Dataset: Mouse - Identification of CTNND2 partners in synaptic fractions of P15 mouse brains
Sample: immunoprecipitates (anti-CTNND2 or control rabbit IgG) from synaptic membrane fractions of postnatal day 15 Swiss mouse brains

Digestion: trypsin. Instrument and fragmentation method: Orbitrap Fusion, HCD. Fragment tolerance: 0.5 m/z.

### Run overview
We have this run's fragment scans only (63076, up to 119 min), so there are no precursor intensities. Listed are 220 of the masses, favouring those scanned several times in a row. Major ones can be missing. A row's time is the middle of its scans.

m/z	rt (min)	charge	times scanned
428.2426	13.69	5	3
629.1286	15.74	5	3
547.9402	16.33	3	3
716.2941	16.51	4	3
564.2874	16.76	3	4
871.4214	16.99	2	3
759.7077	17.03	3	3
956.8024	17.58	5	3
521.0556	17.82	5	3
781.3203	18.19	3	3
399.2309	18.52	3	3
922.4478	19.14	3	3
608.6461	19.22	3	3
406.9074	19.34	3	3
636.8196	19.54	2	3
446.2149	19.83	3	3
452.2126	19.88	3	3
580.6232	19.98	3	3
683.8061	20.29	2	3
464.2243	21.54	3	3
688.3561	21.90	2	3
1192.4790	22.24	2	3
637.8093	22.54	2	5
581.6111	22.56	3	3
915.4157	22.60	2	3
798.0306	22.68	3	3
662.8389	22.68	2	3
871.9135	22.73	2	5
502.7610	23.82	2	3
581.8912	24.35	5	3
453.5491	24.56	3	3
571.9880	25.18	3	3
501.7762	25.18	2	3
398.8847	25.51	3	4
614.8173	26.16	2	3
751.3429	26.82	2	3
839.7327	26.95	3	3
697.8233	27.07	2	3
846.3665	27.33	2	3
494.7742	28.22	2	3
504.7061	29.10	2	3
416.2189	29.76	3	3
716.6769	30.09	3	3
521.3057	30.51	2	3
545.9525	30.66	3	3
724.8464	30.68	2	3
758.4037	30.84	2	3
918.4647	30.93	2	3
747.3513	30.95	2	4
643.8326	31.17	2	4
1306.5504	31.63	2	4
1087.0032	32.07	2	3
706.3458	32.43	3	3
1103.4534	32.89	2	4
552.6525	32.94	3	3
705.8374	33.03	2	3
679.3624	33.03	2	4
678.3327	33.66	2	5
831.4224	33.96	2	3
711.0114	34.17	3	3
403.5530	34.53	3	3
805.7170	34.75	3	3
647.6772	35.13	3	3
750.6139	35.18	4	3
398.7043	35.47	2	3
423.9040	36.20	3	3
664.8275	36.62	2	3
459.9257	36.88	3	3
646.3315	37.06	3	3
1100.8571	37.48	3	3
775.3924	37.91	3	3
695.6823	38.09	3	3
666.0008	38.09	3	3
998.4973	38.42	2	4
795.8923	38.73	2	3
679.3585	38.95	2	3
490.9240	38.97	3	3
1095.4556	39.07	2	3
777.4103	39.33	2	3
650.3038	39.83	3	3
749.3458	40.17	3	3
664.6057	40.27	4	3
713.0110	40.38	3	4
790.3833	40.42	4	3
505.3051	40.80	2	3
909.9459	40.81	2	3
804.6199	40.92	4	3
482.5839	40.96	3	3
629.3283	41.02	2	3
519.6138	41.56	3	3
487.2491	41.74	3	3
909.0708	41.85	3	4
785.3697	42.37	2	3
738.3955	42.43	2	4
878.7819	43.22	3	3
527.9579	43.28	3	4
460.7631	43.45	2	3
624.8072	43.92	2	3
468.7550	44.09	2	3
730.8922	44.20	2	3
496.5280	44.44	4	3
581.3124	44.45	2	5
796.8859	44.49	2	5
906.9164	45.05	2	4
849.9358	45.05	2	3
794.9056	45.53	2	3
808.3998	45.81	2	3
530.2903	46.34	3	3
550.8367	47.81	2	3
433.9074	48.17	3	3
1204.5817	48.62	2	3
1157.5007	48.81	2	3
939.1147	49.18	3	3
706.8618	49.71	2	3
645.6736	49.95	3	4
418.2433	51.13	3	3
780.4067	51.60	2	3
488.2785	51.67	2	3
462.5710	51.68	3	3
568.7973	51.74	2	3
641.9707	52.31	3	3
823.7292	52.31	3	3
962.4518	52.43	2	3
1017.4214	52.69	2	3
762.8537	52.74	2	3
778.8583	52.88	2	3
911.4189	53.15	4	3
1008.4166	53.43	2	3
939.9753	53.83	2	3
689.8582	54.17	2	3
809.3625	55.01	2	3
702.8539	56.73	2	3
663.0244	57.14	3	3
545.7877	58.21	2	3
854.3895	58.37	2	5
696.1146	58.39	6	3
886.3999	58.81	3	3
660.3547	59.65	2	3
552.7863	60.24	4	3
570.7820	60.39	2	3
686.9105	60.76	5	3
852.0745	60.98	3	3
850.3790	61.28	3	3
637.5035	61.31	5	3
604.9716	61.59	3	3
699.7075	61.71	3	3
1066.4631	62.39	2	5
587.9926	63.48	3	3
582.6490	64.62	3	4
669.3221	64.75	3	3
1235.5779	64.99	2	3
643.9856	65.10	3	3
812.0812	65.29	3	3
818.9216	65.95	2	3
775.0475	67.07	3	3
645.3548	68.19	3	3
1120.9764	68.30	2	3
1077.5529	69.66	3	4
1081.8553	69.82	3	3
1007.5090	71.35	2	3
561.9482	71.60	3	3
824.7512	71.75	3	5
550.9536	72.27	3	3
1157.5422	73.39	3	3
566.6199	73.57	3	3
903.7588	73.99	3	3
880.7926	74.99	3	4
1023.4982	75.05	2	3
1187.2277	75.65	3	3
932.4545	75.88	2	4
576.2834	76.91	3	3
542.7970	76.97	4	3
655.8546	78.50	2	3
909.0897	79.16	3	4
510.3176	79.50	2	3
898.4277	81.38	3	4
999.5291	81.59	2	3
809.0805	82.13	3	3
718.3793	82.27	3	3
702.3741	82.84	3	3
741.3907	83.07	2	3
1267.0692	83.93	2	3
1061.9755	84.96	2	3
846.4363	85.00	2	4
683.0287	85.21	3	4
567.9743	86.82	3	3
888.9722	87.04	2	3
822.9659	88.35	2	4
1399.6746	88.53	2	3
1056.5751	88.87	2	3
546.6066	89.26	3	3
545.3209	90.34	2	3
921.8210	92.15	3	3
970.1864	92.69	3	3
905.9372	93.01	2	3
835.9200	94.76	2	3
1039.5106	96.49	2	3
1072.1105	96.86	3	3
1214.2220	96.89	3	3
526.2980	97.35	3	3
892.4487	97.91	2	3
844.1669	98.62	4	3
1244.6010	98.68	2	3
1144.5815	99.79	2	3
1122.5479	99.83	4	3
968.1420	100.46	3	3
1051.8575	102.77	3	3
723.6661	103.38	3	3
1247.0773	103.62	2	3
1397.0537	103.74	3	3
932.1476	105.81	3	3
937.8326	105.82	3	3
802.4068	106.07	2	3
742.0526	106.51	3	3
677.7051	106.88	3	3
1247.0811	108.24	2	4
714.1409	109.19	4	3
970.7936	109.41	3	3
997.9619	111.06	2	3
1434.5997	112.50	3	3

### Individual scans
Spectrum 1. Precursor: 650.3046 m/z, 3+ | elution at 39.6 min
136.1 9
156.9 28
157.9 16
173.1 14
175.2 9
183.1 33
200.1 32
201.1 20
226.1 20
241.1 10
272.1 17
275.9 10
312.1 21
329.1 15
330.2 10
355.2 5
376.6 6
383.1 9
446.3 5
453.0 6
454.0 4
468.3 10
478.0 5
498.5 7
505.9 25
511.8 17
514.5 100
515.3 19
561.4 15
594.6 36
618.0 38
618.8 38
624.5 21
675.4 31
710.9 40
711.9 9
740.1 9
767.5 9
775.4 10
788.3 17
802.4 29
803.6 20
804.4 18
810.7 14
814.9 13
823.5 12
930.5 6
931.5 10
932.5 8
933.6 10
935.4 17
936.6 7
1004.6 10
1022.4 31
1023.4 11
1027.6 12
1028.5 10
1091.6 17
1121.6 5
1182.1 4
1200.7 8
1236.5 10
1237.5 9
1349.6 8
Sequence: AQEAEALDVSFGHSSSSAR (confidence 0.99)
Source protein: Protein piccolo (Pclo, Q9QYX7)
Peak identities: 175.2 y1+; 183.1 b2-NH3+; 200.1 b2+; 312.1 b3-NH3+; 329.1 b3+; 383.1 b4-NH3+; 468.3 y9++; 511.8 y10++; 561.4 y11++; 675.4 y13++; 710.9 y14++; 775.4 y15++; 788.3 y8+; 810.7 y16++; 930.5 y18-H2O++; 935.4 y9+; 936.6 y9+ M+1; 1022.4 y10+; 1023.4 y10+ M+1; 1121.6 y11+; 1200.7 b12-H2O+; 1236.5 y12+; 1237.5 y12+ M+1; 1349.6 y13+

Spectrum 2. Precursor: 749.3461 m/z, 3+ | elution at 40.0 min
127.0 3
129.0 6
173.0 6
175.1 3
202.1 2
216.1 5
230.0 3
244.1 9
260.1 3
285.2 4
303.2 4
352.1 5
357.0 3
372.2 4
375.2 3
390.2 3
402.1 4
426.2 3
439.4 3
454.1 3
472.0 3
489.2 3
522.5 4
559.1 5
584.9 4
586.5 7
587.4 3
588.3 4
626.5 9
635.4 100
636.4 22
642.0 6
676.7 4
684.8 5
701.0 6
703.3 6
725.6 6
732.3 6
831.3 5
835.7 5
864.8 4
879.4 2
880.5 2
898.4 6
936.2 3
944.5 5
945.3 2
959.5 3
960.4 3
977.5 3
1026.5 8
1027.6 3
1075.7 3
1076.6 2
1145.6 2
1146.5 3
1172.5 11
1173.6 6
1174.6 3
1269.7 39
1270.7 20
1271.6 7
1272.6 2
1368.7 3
Sequence: GDSDNSSSQVPPMLQDTDKPK (confidence 0.99)
Source protein: Protein LYRIC (Mtdh, Q80WJ7)
Peak identities: 173.0 b2+; 244.1 y2+; 260.1 b3+; 352.1 y6++; 372.2 y3+; 375.2 b4+; 559.1 b6-NH3+; 588.3 y5+; 626.5 y11-H2O++; 635.4 y11++; 684.8 y12++; 703.3 y6+; 831.3 y7+; 879.4 y16++; 944.5 y8+; 945.3 y8+ M+1; 1172.5 y10+; 1173.6 y10+ M+1; 1269.7 y11+; 1270.7 y11+ M+1; 1368.7 y12+

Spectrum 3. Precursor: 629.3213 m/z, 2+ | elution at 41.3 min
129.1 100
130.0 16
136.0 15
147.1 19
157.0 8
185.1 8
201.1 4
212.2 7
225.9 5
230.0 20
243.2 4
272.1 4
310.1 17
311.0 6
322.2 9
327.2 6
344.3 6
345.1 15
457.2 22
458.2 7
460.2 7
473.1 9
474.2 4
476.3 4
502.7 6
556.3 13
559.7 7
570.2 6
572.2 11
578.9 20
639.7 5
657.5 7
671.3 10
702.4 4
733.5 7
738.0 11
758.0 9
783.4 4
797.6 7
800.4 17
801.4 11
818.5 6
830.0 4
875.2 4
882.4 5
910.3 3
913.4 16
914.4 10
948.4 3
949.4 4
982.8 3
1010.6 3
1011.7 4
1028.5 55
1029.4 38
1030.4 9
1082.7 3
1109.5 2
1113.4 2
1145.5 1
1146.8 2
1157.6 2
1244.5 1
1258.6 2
Sequence: TKDIEDVFYK (confidence 0.99)
Source protein: Serine/arginine-rich splicing factor 1 (Srsf1, Q6PDM2)
Peak identities: 129.1 y1-H2O+; 136.0 Imm-Y; 147.1 y1+; 212.2 b2-H2O+; 230.0 b2+; 310.1 y2+; 345.1 b3+; 457.2 y3+; 458.2 b4+; 556.3 y4+; 570.2 b5-NH3+; 578.9 y9++; 671.3 y5+; 702.4 b6+; 800.4 y6+; 801.4 b7+; 913.4 y7+; 914.4 y7+ M+1; 948.4 b8+; 1010.6 y8-H2O+; 1028.5 y8+; 1029.4 y8+ M+1

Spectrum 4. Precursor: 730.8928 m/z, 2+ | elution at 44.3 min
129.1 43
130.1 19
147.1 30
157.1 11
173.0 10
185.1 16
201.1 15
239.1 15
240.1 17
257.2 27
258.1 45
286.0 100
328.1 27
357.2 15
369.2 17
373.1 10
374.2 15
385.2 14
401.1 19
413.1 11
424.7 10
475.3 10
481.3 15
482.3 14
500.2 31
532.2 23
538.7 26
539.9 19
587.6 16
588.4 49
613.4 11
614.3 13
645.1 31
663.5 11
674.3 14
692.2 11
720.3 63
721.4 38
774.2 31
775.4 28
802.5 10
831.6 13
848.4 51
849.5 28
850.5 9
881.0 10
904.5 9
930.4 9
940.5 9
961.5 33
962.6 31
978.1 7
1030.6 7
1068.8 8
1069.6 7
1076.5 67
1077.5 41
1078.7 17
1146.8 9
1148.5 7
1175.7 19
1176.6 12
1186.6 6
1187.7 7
Sequence: GDIVDIKGMGTVQK (confidence 0.99)
Source protein: Large ribosomal subunit protein eL21 (Rpl21, O09167)
Peak identities: 129.1 y1-H2O+; 147.1 y1+; 173.0 b2+; 257.2 y2-H2O+; 258.1 a3+; 286.0 b3+; 357.2 a4+ or y3-NH3+; 374.2 y3+; 385.2 b4+; 424.7 y8++; 475.3 y4+; 481.3 y9++; 500.2 b5+; 532.2 y5+; 538.7 y10++; 588.4 y11++; 613.4 b6+; 645.1 y12++; 720.3 y7+; 721.4 y7+ M+1; 848.4 y8+; 849.5 y8+ M+1; 961.5 y9+; 1076.5 y10+; 1077.5 y10+ M+1; 1175.7 y11+; 1176.6 y11+ M+1; 1186.6 b12+

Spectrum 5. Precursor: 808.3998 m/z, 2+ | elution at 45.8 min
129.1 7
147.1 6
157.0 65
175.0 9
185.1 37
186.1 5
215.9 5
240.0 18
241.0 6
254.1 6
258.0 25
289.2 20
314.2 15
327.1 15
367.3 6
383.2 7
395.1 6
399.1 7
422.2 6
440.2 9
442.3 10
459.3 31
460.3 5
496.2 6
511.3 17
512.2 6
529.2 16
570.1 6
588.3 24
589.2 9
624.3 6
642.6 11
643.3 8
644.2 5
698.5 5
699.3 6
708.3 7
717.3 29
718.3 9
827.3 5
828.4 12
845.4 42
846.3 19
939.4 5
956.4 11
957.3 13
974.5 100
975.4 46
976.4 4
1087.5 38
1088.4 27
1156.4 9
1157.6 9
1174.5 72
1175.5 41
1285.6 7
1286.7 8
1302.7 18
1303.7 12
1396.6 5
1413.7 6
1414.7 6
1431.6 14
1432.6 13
Sequence: AIEQSIEQEEGLNR (confidence 0.99)
Source protein: Syntaxin-1B (Stx1b, P61264)
Peak identities: 157.0 a2+; 175.0 y1+; 185.1 b2+; 289.2 y2+; 314.2 b3+; 442.3 b4+ or y4-NH3+; 459.3 y4+; 460.3 y4+ M+1; 511.3 b5-H2O+; 529.2 b5+; 588.3 y5+; 589.2 y5+ M+1; 624.3 b6-H2O+; 699.3 y6-H2O+; 717.3 y6+; 718.3 y6+ M+1; 827.3 y7-H2O+; 828.4 y7-NH3+; 845.4 y7+; 846.3 y7+ M+1; 956.4 y8-H2O+; 957.3 y8-NH3+; 974.5 y8+; 975.4 y8+ M+1; 1087.5 y9+; 1088.4 y9+ M+1; 1156.4 y10-H2O+; 1157.6 b10+; 1174.5 y10+; 1175.5 y10+ M+1; 1285.6 y11-NH3+; 1302.7 y11+; 1303.7 y11+ M+1; 1414.7 y12-NH3+; 1431.6 y12+; 1432.6 y12+ M+1

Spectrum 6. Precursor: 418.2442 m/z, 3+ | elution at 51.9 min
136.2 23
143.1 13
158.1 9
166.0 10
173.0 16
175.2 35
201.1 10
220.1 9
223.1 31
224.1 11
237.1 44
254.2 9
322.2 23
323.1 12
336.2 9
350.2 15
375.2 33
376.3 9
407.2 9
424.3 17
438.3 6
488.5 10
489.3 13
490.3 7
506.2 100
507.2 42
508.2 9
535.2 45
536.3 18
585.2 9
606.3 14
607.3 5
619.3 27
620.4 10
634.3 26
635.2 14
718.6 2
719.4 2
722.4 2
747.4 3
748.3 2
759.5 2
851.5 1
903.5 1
Sequence: VHIGQVIMSIR (confidence 0.99)
Source protein: Large ribosomal subunit protein uL16 (Rpl10, Q6ZWV3) (or a close relative)
Peak identities: 158.1 y1-NH3+; 175.2 y1+; 237.1 b2+; 322.2 a3+; 350.2 b3+; 375.2 y3+; 376.3 y3+ M+1; 407.2 b4+; 489.3 y4-NH3+; 506.2 y4+; 507.2 y4+ M+1; 535.2 b5+; 536.3 b5+ M+1; 619.3 y5+; 620.4 y5+ M+1; 634.3 b6+; 635.2 b6+ M+1; 747.4 b7+; 748.3 b7+ M+1; 903.5 y8+

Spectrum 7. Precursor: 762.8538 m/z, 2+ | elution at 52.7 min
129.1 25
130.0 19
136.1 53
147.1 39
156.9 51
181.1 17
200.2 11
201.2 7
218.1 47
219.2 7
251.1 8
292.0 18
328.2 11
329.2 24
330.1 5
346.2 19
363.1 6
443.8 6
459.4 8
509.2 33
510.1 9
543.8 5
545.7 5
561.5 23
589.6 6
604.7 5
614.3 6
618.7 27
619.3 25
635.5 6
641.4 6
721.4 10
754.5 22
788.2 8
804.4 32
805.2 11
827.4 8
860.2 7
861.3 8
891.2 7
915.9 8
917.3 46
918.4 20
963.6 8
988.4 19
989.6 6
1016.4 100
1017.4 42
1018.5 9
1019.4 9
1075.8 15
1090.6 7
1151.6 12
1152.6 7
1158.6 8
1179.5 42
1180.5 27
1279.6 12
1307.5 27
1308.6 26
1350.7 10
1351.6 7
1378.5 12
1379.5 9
Sequence: [+42.0106]-MDDREDLVYQAK (confidence 0.99)
Source protein: 14-3-3 protein epsilon (Ywhae, P62259)
Peak identities: 129.1 y1-H2O+; 136.1 Imm-Y; 147.1 y1+; 200.2 y2-H2O+; 218.1 y2+; 328.2 y3-H2O+; 329.2 y3-NH3+; 346.2 y3+; 459.4 b7++; 509.2 y4+; 510.1 y4+ M+1; 561.5 y9++; 618.7 y10++; 721.4 y6+; 804.4 b6+; 805.2 b6+ M+1; 917.3 b7+; 918.4 b7+ M+1; 988.4 a8+; 1016.4 b8+; 1017.4 b8+ M+1; 1179.5 b9+; 1180.5 b9+ M+1; 1279.6 a10+; 1307.5 b10+; 1308.6 b10+ M+1; 1378.5 b11+; 1379.5 b11+ M+1

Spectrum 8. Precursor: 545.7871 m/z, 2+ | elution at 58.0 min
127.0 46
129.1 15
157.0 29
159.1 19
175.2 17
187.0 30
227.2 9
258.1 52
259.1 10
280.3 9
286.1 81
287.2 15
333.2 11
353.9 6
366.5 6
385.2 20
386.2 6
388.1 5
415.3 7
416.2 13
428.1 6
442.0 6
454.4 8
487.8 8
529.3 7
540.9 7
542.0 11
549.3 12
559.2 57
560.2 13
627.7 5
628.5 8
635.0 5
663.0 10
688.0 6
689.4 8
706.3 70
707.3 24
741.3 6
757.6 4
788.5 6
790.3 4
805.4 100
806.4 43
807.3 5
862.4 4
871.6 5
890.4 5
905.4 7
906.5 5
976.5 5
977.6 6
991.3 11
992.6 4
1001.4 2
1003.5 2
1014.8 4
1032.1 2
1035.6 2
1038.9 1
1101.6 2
Sequence: VWVFPEGTR (confidence 0.99)
Source protein: 1-acyl-sn-glycerol-3-phosphate acyltransferase alpha (Agpat1, O35083)
Peak identities: 157.0 y1-H2O+; 159.1 Imm-W; 175.2 y1+; 258.1 a2+; 280.3 y5++; 286.1 b2+; 333.2 y3+; 353.9 y6++; 385.2 b3+; 386.2 b3+ M+1; 559.2 y5+; 560.2 y5+ M+1; 689.4 y6-NH3+; 706.3 y6+; 707.3 y6+ M+1; 741.3 b6-NH3+; 805.4 y7+; 806.4 y7+ M+1; 991.3 y8+

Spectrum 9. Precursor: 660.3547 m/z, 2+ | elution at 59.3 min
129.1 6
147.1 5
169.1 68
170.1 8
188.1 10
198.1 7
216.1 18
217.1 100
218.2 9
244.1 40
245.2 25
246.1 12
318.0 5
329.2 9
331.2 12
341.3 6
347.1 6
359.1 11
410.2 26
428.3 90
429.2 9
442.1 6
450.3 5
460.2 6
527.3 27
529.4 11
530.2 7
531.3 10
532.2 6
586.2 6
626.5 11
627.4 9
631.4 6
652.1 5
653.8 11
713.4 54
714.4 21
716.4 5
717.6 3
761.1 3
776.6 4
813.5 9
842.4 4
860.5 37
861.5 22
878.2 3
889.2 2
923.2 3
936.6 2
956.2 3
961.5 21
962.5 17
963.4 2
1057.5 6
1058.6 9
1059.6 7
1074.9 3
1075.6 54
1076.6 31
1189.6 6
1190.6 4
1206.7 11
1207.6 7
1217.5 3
Sequence: IMNTFSVVPSPK (confidence 0.99)
Source protein: Tubulin beta-5 chain (Tubb5, P99024) (or a close relative)
Peak identities: 129.1 y1-H2O+; 147.1 y1+; 217.1 a2+; 244.1 y2+; 245.2 b2+; 331.2 y3+ or a3+; 341.3 b3-H2O+; 359.1 b3+; 410.2 y4-H2O+; 428.3 y4+; 429.2 y4+ M+1; 460.2 b4+; 527.3 y5+; 529.4 y10-H2O++; 626.5 y6+; 713.4 y7+; 714.4 y7+ M+1; 842.4 y8-H2O+; 860.5 y8+; 861.5 y8+ M+1; 961.5 y9+; 1057.5 y10-H2O+; 1058.6 y10-NH3+ or b10-H2O+; 1075.6 y10+; 1189.6 y11-NH3+; 1190.6 y11-NH3+ M+1; 1206.7 y11+; 1207.6 y11+ M+1

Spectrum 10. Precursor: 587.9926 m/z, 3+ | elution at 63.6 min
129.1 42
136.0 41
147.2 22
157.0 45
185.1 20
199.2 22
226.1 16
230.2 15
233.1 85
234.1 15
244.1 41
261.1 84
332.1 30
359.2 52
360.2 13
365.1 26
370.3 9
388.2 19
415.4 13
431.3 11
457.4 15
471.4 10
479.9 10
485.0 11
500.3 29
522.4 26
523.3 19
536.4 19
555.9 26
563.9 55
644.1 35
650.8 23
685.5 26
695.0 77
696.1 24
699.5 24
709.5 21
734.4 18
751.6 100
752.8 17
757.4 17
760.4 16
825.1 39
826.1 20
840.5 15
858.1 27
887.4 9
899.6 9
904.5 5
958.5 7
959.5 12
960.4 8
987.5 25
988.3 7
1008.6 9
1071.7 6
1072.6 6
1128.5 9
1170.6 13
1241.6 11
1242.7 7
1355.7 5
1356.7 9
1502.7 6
Sequence: IFIFDARPSVNAVANK (confidence 0.99)
Source protein: Phosphatidylinositol-3,5-bisphosphate 3-phosphatase MTMR2 (Mtmr2, Q9Z2D1)
Peak identities: 129.1 y1-H2O+; 147.2 y1+; 233.1 a2+; 261.1 y2+ or b2+; 332.1 y3+; 431.3 y4+; 563.9 y11++; 695.0 y13++; 751.6 y14++ or b14++; 825.1 y15++; 899.6 y9+; 1128.5 b10-H2O+; 1241.6 y12+; 1242.7 y12+ M+1

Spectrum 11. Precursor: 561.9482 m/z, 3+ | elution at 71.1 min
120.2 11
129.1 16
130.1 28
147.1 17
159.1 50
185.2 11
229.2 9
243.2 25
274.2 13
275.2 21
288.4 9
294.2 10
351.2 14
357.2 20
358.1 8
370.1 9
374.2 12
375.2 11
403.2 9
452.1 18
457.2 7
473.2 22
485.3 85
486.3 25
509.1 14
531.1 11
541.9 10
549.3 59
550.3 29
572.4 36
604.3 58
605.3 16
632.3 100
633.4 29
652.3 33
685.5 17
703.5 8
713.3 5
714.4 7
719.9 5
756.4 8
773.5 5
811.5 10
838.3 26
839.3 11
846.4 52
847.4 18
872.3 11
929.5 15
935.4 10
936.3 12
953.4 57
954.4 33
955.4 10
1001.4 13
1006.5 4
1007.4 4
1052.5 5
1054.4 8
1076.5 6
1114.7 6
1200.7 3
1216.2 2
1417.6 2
Sequence: RSIQFVDWCPTGFK (confidence 0.99)
Source protein: Tubulin alpha-1B chain (Tuba1b, P05213) (or a close relative)
Peak identities: 129.1 a1+ or y1-H2O+; 130.1 y1-NH3+; 147.1 y1+; 159.1 Imm-W; 243.2 b4++; 275.2 y5++; 294.2 y2+; 351.2 y3+; 357.2 b3+; 452.1 y4+; 457.2 a4+; 485.3 b4+; 486.3 b4+ M+1; 549.3 y5+; 604.3 a5+; 632.3 b5+; 633.4 b5+ M+1; 652.3 y6+; 703.5 a6+; 713.3 b6-H2O+; 714.4 b6-NH3+; 838.3 y7+; 839.3 y7+ M+1; 846.4 b7+; 847.4 b7+ M+1; 935.4 y8-H2O+; 953.4 y8+; 954.4 y8+ M+1; 1052.5 y9+

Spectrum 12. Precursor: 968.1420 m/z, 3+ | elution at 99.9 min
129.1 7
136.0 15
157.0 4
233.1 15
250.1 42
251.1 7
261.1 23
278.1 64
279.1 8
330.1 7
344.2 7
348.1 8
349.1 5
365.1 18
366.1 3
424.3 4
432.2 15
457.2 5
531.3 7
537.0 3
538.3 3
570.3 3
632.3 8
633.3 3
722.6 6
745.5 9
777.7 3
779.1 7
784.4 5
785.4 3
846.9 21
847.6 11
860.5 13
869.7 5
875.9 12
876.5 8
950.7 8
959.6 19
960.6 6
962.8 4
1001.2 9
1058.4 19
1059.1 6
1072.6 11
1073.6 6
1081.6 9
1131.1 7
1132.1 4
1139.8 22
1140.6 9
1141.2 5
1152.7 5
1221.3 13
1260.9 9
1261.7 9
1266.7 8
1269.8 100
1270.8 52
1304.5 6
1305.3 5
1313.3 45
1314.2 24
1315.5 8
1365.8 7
Sequence: NYSPYYNTIDDLKDQIVDLTVGNNK (confidence 0.99)
Source protein: Keratin, type I cytoskeletal 9 (KRT9, P35527, Homo sapiens) (or a close relative), a common contaminant
Peak identities: 129.1 y1-H2O+; 136.0 Imm-Y; 250.1 a2+; 261.1 y2+; 278.1 b2+; 348.1 b3-NH3+; 365.1 b3+; 366.1 b3+ M+1; 432.2 y4+; 531.3 y5+; 537.0 y10++; 632.3 y6+; 633.3 y6+ M+1; 722.6 y13++; 745.5 y7+; 779.1 y14++; 846.9 y22+++; 860.5 y8+; 875.9 y23+++; 950.7 y17++; 959.6 y9+; 960.6 y9+ M+1; 1001.2 y18++; 1058.4 y19++; 1072.6 y10+; 1073.6 y10+ M+1; 1139.8 y20++; 1221.3 y21++; 1269.8 y22++; 1313.3 y23++

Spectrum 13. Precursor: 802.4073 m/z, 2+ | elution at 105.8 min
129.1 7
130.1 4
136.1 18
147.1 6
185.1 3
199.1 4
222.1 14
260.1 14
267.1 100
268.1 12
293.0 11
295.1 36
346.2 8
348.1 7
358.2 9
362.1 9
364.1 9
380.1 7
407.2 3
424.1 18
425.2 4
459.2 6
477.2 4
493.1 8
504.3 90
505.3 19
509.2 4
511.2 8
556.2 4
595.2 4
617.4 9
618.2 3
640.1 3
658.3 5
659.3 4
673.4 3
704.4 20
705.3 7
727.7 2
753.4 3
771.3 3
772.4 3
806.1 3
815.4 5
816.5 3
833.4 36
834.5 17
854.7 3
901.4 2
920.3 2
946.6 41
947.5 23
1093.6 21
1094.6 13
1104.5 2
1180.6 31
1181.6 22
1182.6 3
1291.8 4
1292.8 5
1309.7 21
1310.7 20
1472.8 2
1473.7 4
Sequence: MYESFIESLPFLK (confidence 0.99)
Source protein: cAMP-dependent protein kinase type II-beta regulatory subunit (Prkar2b, P31324)
Peak identities: 129.1 y1-H2O+; 136.1 Imm-Y; 147.1 y1+; 260.1 y2+; 267.1 a2+; 295.1 b2+; 407.2 y3+; 424.1 b3+; 425.2 b3+ M+1; 493.1 b4-H2O+; 504.3 y4+; 505.3 y4+ M+1; 511.2 b4+; 617.4 y5+; 618.2 y5+ M+1; 640.1 b5-H2O+; 658.3 b5+; 704.4 y6+; 705.3 y6+ M+1; 753.4 b6-H2O+; 771.3 b6+; 815.4 y7-H2O+; 833.4 y7+; 834.5 y7+ M+1; 946.6 y8+; 947.5 y8+ M+1; 1093.6 y9+; 1094.6 y9+ M+1; 1180.6 y10+; 1181.6 y10+ M+1; 1291.8 y11-H2O+; 1292.8 y11-NH3+; 1309.7 y11+; 1310.7 y11+ M+1; 1472.8 y12+

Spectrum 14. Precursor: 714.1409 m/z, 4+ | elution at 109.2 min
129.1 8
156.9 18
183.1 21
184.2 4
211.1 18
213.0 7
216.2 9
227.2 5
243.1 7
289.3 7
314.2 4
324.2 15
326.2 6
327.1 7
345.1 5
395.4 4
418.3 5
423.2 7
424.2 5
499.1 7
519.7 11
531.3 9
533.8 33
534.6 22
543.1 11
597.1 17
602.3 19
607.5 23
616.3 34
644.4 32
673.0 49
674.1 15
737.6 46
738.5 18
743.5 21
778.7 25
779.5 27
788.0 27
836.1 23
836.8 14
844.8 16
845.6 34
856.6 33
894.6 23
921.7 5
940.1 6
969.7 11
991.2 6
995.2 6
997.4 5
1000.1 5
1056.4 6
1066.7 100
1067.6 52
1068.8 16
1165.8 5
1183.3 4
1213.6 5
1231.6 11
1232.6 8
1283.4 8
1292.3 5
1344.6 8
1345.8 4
Sequence: KAVMDHISDSFLETNVPLLVLIEAAK (confidence 0.99)
Source protein: Catenin alpha-2 (Ctnna2, Q61301)
Peak identities: 129.1 y1-H2O+; 183.1 b2-NH3+; 289.3 y3+; 418.3 y4+; 531.3 y5+; 533.8 y10++ or b10-H2O++; 543.1 b10++; 616.3 b11++; 644.4 y6+; 673.0 b12++; 737.6 b13++; 743.5 y7+; 788.0 b14++; 836.1 b15-H2O++; 844.8 b15++; 856.6 y8+; 894.6 b16++; 969.7 y9+; 997.4 b9+; 1066.7 y10+; 1067.6 y10+ M+1; 1165.8 y11+; 1213.6 b11-H2O+; 1231.6 b11+; 1232.6 b11+ M+1; 1283.4 b23++; 1344.6 b12+; 1345.8 b12+ M+1

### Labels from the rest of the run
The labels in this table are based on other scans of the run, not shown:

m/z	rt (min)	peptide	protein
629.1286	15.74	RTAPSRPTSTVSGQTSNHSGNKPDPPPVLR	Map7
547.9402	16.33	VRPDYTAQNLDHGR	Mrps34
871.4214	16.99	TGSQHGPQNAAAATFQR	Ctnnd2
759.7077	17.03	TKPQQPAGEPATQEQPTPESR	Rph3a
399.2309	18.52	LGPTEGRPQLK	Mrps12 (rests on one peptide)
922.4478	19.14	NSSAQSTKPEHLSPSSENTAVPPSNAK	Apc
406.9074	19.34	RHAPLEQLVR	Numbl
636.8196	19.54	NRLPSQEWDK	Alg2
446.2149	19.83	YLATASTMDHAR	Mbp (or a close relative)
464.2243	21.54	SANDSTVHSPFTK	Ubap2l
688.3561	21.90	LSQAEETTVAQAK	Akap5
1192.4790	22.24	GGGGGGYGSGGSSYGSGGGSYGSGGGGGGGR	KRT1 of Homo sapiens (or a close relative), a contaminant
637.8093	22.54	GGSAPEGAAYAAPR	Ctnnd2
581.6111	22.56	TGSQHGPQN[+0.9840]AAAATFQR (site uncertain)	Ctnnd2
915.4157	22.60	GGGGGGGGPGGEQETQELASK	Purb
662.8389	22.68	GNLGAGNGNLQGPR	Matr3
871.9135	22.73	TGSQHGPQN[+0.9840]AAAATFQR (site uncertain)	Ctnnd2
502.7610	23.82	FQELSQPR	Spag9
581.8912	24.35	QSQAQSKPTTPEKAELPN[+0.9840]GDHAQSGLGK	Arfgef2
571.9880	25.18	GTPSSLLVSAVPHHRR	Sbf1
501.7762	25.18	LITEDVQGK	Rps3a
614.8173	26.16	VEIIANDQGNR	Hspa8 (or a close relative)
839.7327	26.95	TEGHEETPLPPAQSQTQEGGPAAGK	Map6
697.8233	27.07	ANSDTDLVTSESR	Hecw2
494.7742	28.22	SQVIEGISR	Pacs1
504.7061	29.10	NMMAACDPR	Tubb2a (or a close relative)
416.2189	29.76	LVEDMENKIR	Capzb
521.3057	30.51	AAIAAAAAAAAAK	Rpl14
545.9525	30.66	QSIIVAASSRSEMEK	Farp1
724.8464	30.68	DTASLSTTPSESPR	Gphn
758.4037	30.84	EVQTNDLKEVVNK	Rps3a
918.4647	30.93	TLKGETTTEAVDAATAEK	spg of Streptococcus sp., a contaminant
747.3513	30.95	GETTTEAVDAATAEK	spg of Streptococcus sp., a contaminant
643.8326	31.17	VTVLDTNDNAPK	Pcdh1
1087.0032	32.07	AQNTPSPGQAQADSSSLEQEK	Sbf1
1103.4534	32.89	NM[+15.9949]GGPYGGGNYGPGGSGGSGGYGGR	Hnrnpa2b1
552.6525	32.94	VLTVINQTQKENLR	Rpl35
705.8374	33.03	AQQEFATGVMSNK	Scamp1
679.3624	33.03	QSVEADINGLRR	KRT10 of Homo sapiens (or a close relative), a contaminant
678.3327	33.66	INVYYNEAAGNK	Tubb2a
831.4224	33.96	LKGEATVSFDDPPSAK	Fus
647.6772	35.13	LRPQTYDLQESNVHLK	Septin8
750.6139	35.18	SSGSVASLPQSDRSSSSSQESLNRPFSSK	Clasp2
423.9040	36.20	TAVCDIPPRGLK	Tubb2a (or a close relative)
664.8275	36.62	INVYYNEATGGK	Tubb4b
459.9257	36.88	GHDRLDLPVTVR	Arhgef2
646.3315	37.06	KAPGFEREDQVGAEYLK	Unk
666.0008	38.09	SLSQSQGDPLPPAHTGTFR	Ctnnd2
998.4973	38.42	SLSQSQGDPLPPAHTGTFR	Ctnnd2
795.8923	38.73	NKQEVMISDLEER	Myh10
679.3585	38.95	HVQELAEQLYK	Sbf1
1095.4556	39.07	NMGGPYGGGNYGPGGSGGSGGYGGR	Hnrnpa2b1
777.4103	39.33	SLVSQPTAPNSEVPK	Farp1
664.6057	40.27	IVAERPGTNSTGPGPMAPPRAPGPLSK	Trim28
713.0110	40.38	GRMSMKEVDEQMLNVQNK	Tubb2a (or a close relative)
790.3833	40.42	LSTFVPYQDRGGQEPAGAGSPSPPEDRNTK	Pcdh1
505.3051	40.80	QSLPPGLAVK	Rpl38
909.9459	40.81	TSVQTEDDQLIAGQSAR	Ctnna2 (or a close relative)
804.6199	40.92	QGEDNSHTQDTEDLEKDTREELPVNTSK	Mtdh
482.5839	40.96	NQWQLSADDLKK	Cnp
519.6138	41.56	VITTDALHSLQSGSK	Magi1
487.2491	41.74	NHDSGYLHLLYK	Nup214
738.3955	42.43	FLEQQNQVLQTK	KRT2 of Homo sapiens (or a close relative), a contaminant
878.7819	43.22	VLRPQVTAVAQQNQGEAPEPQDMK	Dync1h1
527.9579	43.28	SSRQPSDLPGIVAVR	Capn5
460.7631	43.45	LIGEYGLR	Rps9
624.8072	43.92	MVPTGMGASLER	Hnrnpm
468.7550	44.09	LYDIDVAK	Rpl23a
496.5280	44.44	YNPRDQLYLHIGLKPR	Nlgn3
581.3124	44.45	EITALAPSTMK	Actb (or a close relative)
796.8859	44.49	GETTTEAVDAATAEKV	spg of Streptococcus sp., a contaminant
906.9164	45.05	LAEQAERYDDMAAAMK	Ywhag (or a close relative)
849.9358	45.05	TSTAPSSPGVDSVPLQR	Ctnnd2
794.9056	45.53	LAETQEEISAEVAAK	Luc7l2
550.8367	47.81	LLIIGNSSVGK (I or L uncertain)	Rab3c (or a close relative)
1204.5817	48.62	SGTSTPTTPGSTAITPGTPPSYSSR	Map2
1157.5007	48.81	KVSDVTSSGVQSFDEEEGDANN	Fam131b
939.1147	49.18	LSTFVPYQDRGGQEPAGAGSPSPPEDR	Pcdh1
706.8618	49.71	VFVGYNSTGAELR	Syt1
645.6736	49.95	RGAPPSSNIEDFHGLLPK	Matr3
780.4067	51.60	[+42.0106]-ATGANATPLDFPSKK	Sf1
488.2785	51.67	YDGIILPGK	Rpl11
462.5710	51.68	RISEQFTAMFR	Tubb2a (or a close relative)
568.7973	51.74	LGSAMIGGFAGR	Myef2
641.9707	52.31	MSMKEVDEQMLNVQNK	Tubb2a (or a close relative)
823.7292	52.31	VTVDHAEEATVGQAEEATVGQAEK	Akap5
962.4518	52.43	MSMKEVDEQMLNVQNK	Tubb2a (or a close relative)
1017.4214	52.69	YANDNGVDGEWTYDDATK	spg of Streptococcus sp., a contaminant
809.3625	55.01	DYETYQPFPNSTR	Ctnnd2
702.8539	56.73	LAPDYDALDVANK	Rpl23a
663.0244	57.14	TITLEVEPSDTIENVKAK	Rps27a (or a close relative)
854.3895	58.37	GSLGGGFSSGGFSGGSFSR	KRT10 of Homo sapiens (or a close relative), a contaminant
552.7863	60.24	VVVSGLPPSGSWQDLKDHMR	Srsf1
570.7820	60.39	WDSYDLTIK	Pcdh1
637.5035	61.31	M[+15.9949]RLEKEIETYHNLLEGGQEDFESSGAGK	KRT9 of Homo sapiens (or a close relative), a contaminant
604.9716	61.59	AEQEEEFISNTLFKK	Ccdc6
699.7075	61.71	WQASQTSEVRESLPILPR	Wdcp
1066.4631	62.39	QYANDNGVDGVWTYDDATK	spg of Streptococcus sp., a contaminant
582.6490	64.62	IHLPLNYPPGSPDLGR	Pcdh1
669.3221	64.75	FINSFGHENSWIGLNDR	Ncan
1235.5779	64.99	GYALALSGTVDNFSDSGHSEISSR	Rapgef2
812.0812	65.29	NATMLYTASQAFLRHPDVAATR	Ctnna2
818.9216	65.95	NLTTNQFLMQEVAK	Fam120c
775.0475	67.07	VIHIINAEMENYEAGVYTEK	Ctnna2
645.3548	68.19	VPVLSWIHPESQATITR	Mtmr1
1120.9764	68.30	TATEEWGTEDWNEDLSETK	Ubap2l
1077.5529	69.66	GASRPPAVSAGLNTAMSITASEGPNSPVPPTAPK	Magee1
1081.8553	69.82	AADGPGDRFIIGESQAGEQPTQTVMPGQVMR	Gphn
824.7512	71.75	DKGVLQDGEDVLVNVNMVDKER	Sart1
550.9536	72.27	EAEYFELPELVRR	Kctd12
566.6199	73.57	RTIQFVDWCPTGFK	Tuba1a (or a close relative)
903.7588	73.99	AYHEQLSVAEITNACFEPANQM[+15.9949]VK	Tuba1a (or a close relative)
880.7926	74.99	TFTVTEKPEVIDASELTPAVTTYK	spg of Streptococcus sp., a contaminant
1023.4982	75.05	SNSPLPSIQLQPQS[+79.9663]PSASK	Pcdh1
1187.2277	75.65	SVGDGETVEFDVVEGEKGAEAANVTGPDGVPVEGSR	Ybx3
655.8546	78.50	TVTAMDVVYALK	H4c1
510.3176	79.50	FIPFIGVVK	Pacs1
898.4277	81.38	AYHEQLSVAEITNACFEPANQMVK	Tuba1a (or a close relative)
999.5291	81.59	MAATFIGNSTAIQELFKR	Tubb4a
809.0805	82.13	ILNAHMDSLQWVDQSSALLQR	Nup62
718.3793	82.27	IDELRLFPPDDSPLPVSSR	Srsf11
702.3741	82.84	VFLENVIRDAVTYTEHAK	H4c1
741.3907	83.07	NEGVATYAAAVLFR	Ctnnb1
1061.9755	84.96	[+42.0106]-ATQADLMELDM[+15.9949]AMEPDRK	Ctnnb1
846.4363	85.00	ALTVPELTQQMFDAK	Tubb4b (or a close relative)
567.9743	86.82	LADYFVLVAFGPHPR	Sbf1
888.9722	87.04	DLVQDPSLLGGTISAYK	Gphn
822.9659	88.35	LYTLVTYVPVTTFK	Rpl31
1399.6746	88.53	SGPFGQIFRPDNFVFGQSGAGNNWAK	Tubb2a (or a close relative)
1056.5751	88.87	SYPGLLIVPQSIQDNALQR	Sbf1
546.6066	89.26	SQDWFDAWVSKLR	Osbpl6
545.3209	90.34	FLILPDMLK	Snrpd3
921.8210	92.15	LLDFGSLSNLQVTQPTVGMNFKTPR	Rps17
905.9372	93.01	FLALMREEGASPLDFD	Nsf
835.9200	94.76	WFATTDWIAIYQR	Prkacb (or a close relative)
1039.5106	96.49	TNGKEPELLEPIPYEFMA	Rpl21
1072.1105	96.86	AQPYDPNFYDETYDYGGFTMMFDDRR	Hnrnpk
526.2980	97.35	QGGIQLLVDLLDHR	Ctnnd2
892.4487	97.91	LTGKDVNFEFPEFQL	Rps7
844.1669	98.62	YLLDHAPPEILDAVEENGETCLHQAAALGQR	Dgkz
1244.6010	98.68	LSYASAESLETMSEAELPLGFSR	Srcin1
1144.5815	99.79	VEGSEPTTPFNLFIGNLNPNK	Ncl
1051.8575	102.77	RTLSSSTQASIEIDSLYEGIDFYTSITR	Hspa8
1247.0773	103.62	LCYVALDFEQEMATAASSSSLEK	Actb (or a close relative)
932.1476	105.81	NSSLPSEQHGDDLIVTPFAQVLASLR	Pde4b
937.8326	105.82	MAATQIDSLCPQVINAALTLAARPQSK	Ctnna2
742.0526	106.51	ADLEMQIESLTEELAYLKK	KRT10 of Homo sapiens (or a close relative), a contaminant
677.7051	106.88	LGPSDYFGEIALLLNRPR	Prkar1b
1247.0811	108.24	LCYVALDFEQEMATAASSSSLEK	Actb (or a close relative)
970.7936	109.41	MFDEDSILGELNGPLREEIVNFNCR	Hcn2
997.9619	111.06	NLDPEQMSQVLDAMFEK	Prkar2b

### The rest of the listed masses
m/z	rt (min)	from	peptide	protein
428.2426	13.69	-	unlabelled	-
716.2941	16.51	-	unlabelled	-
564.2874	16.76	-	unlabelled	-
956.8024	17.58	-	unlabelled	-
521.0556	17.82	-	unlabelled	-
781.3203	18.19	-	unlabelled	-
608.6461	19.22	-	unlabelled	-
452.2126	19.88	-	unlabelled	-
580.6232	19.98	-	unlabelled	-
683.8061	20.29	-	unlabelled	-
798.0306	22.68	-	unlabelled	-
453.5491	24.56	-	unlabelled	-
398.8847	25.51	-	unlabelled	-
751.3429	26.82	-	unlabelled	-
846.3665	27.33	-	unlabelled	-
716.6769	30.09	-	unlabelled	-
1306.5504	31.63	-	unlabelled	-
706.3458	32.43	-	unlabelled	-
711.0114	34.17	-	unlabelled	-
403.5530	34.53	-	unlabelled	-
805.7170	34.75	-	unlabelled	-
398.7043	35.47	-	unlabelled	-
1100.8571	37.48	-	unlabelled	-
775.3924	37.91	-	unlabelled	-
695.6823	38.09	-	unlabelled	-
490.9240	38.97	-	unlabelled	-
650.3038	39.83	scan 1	AQEAEALDVSFGHSSSSAR	Pclo
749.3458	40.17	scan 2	GDSDNSSSQVPPMLQDTDKPK	Mtdh
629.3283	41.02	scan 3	TKDIEDVFYK	Srsf1
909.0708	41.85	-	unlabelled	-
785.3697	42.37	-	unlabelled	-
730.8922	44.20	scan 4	GDIVDIKGMGTVQK	Rpl21
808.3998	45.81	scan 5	AIEQSIEQEEGLNR	Stx1b
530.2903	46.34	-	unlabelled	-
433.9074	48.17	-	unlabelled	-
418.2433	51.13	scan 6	VHIGQVIMSIR	Rpl10 (or a close relative)
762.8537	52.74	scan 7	[+42.0106]-MDDREDLVYQAK	Ywhae
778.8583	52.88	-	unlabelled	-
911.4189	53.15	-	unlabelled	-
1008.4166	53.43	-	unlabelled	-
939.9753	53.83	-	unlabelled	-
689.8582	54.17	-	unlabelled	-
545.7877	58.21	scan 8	VWVFPEGTR	Agpat1
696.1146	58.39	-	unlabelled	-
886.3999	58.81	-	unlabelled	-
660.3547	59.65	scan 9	IMNTFSVVPSPK	Tubb5 (or a close relative)
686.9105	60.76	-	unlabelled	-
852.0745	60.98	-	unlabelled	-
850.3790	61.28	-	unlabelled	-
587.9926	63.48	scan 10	IFIFDARPSVNAVANK	Mtmr2
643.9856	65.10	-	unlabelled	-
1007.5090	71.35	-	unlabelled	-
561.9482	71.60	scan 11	RSIQFVDWCPTGFK	Tuba1b (or a close relative)
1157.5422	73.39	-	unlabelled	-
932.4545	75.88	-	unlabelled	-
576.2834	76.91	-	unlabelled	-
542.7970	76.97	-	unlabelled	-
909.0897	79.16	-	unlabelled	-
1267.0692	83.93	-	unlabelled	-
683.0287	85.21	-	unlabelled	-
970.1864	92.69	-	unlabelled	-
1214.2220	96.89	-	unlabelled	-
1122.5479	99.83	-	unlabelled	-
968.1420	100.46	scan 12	NYSPYYNTIDDLKDQIVDLTVGNNK	KRT9 of Homo sapiens (or a close relative), a contaminant
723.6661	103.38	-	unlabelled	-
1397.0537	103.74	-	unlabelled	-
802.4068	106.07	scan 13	MYESFIESLPFLK	Prkar2b
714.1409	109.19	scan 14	KAVMDHISDSFLETNVPLLVLIEAAK	Ctnna2
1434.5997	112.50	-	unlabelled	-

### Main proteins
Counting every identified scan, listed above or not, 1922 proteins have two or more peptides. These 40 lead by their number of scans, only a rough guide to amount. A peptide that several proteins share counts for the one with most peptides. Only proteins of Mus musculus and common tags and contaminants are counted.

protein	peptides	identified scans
Tubulin beta-2A chain (Tubb2a, Q7TMM9)	42	183
Catenin delta-2 (Ctnnd2, O35927)	74	170
Myotubularin-related protein 5 (Sbf1, Q6ZPE2)	91	168
Rap guanine nucleotide exchange factor 2 (Rapgef2, Q8CHG7)	77	127
Gephyrin (Gphn, Q8BUV3)	49	126
Protocadherin 1 (Pcdh1, F7BJK1)	43	123
Tubulin alpha-1A chain (Tuba1a, P68369) (or a close relative)	32	105
Protein bassoon (Bsn, O88737)	85	103
Serine/threonine-protein kinase mTOR (Mtor, Q9JLN9)	79	103
Cytoplasmic dynein 1 heavy chain 1 (Dync1h1, Q9JHU4)	85	99
Microtubule-associated protein 2 (Map2, P20357)	72	99
Myosin-10 (Myh10, Q61879)	78	97
Catenin alpha-2 (Ctnna2, Q61301)	55	96
Protein piccolo (Pclo, Q9QYX7)	78	93
SRC kinase signaling inhibitor 1 (Srcin1, Q9QWI6)	64	86
Spectrin beta chain, non-erythrocytic 1 (Sptbn1, Q62261)	75	85
A-kinase anchor protein 5 (Akap5, D3YVF0)	42	83
Spectrin alpha chain, non-erythrocytic 1 (Sptan1, P16546)	70	82
Ankyrin-2 (Ank2, Q8C8R3)	75	81
WD repeat-containing protein 81 (Wdr81, Q5ND34)	58	79
Keratin, type I cytoskeletal 9 (KRT9, P35527, Homo sapiens), a common contaminant	32	79
Heat shock cognate 71 kDa protein (Hspa8, P63017)	35	75
DmX-like protein 2 (Dmxl2, Q8BPN8)	61	73
Keratin, type II cytoskeletal 2 epidermal (KRT2, P35908, Homo sapiens), a common contaminant	44	73
Keratin, type II cytoskeletal 1 (KRT1, P04264, Homo sapiens), a common contaminant	37	73
Keratin, type I cytoskeletal 10 (KRT10, P13645, Homo sapiens), a common contaminant	30	73
Microtubule-associated protein 1A (Map1a, Q9QYR6)	57	72
Microtubule-actin cross-linking factor 1, isoforms 1/2/3/4 (Macf1, Q9QXZ0)	63	69
Brefeldin A-inhibited guanine nucleotide-exchange protein 2 (Arfgef2, A2A5R2)	51	69
Ras/Rap GTPase-activating protein SynGAP (Syngap1, F6SEU4)	45	61
Immunoglobulin G-binding protein G (spg, P06654, Streptococcus sp.), a common contaminant	24	60
Isoform 4 of Myelin basic protein (Mbp, P04370-4)	14	60
C-Jun-amino-terminal kinase-interacting protein 4 (Spag9, Q58A65)	42	59
Vacuolar protein sorting 13D (Vps13d, B1ART2)	51	54
Microtubule-associated protein 6 (Map6, Q7TSJ2)	36	54
Synaptopodin (Synpo, Q8CC35)	28	54
Catenin beta-1 (Ctnnb1, Q02248)	27	54
Ubiquitin-associated protein 2-like (Ubap2l, Q80X50)	26	53
HECT domain E3 ubiquitin protein ligase 4 (Hectd4, E9Q2E4)	49	52
Phosphoinositide 3-kinase regulatory subunit 4 (Pik3r4, Q8VD65)	44	51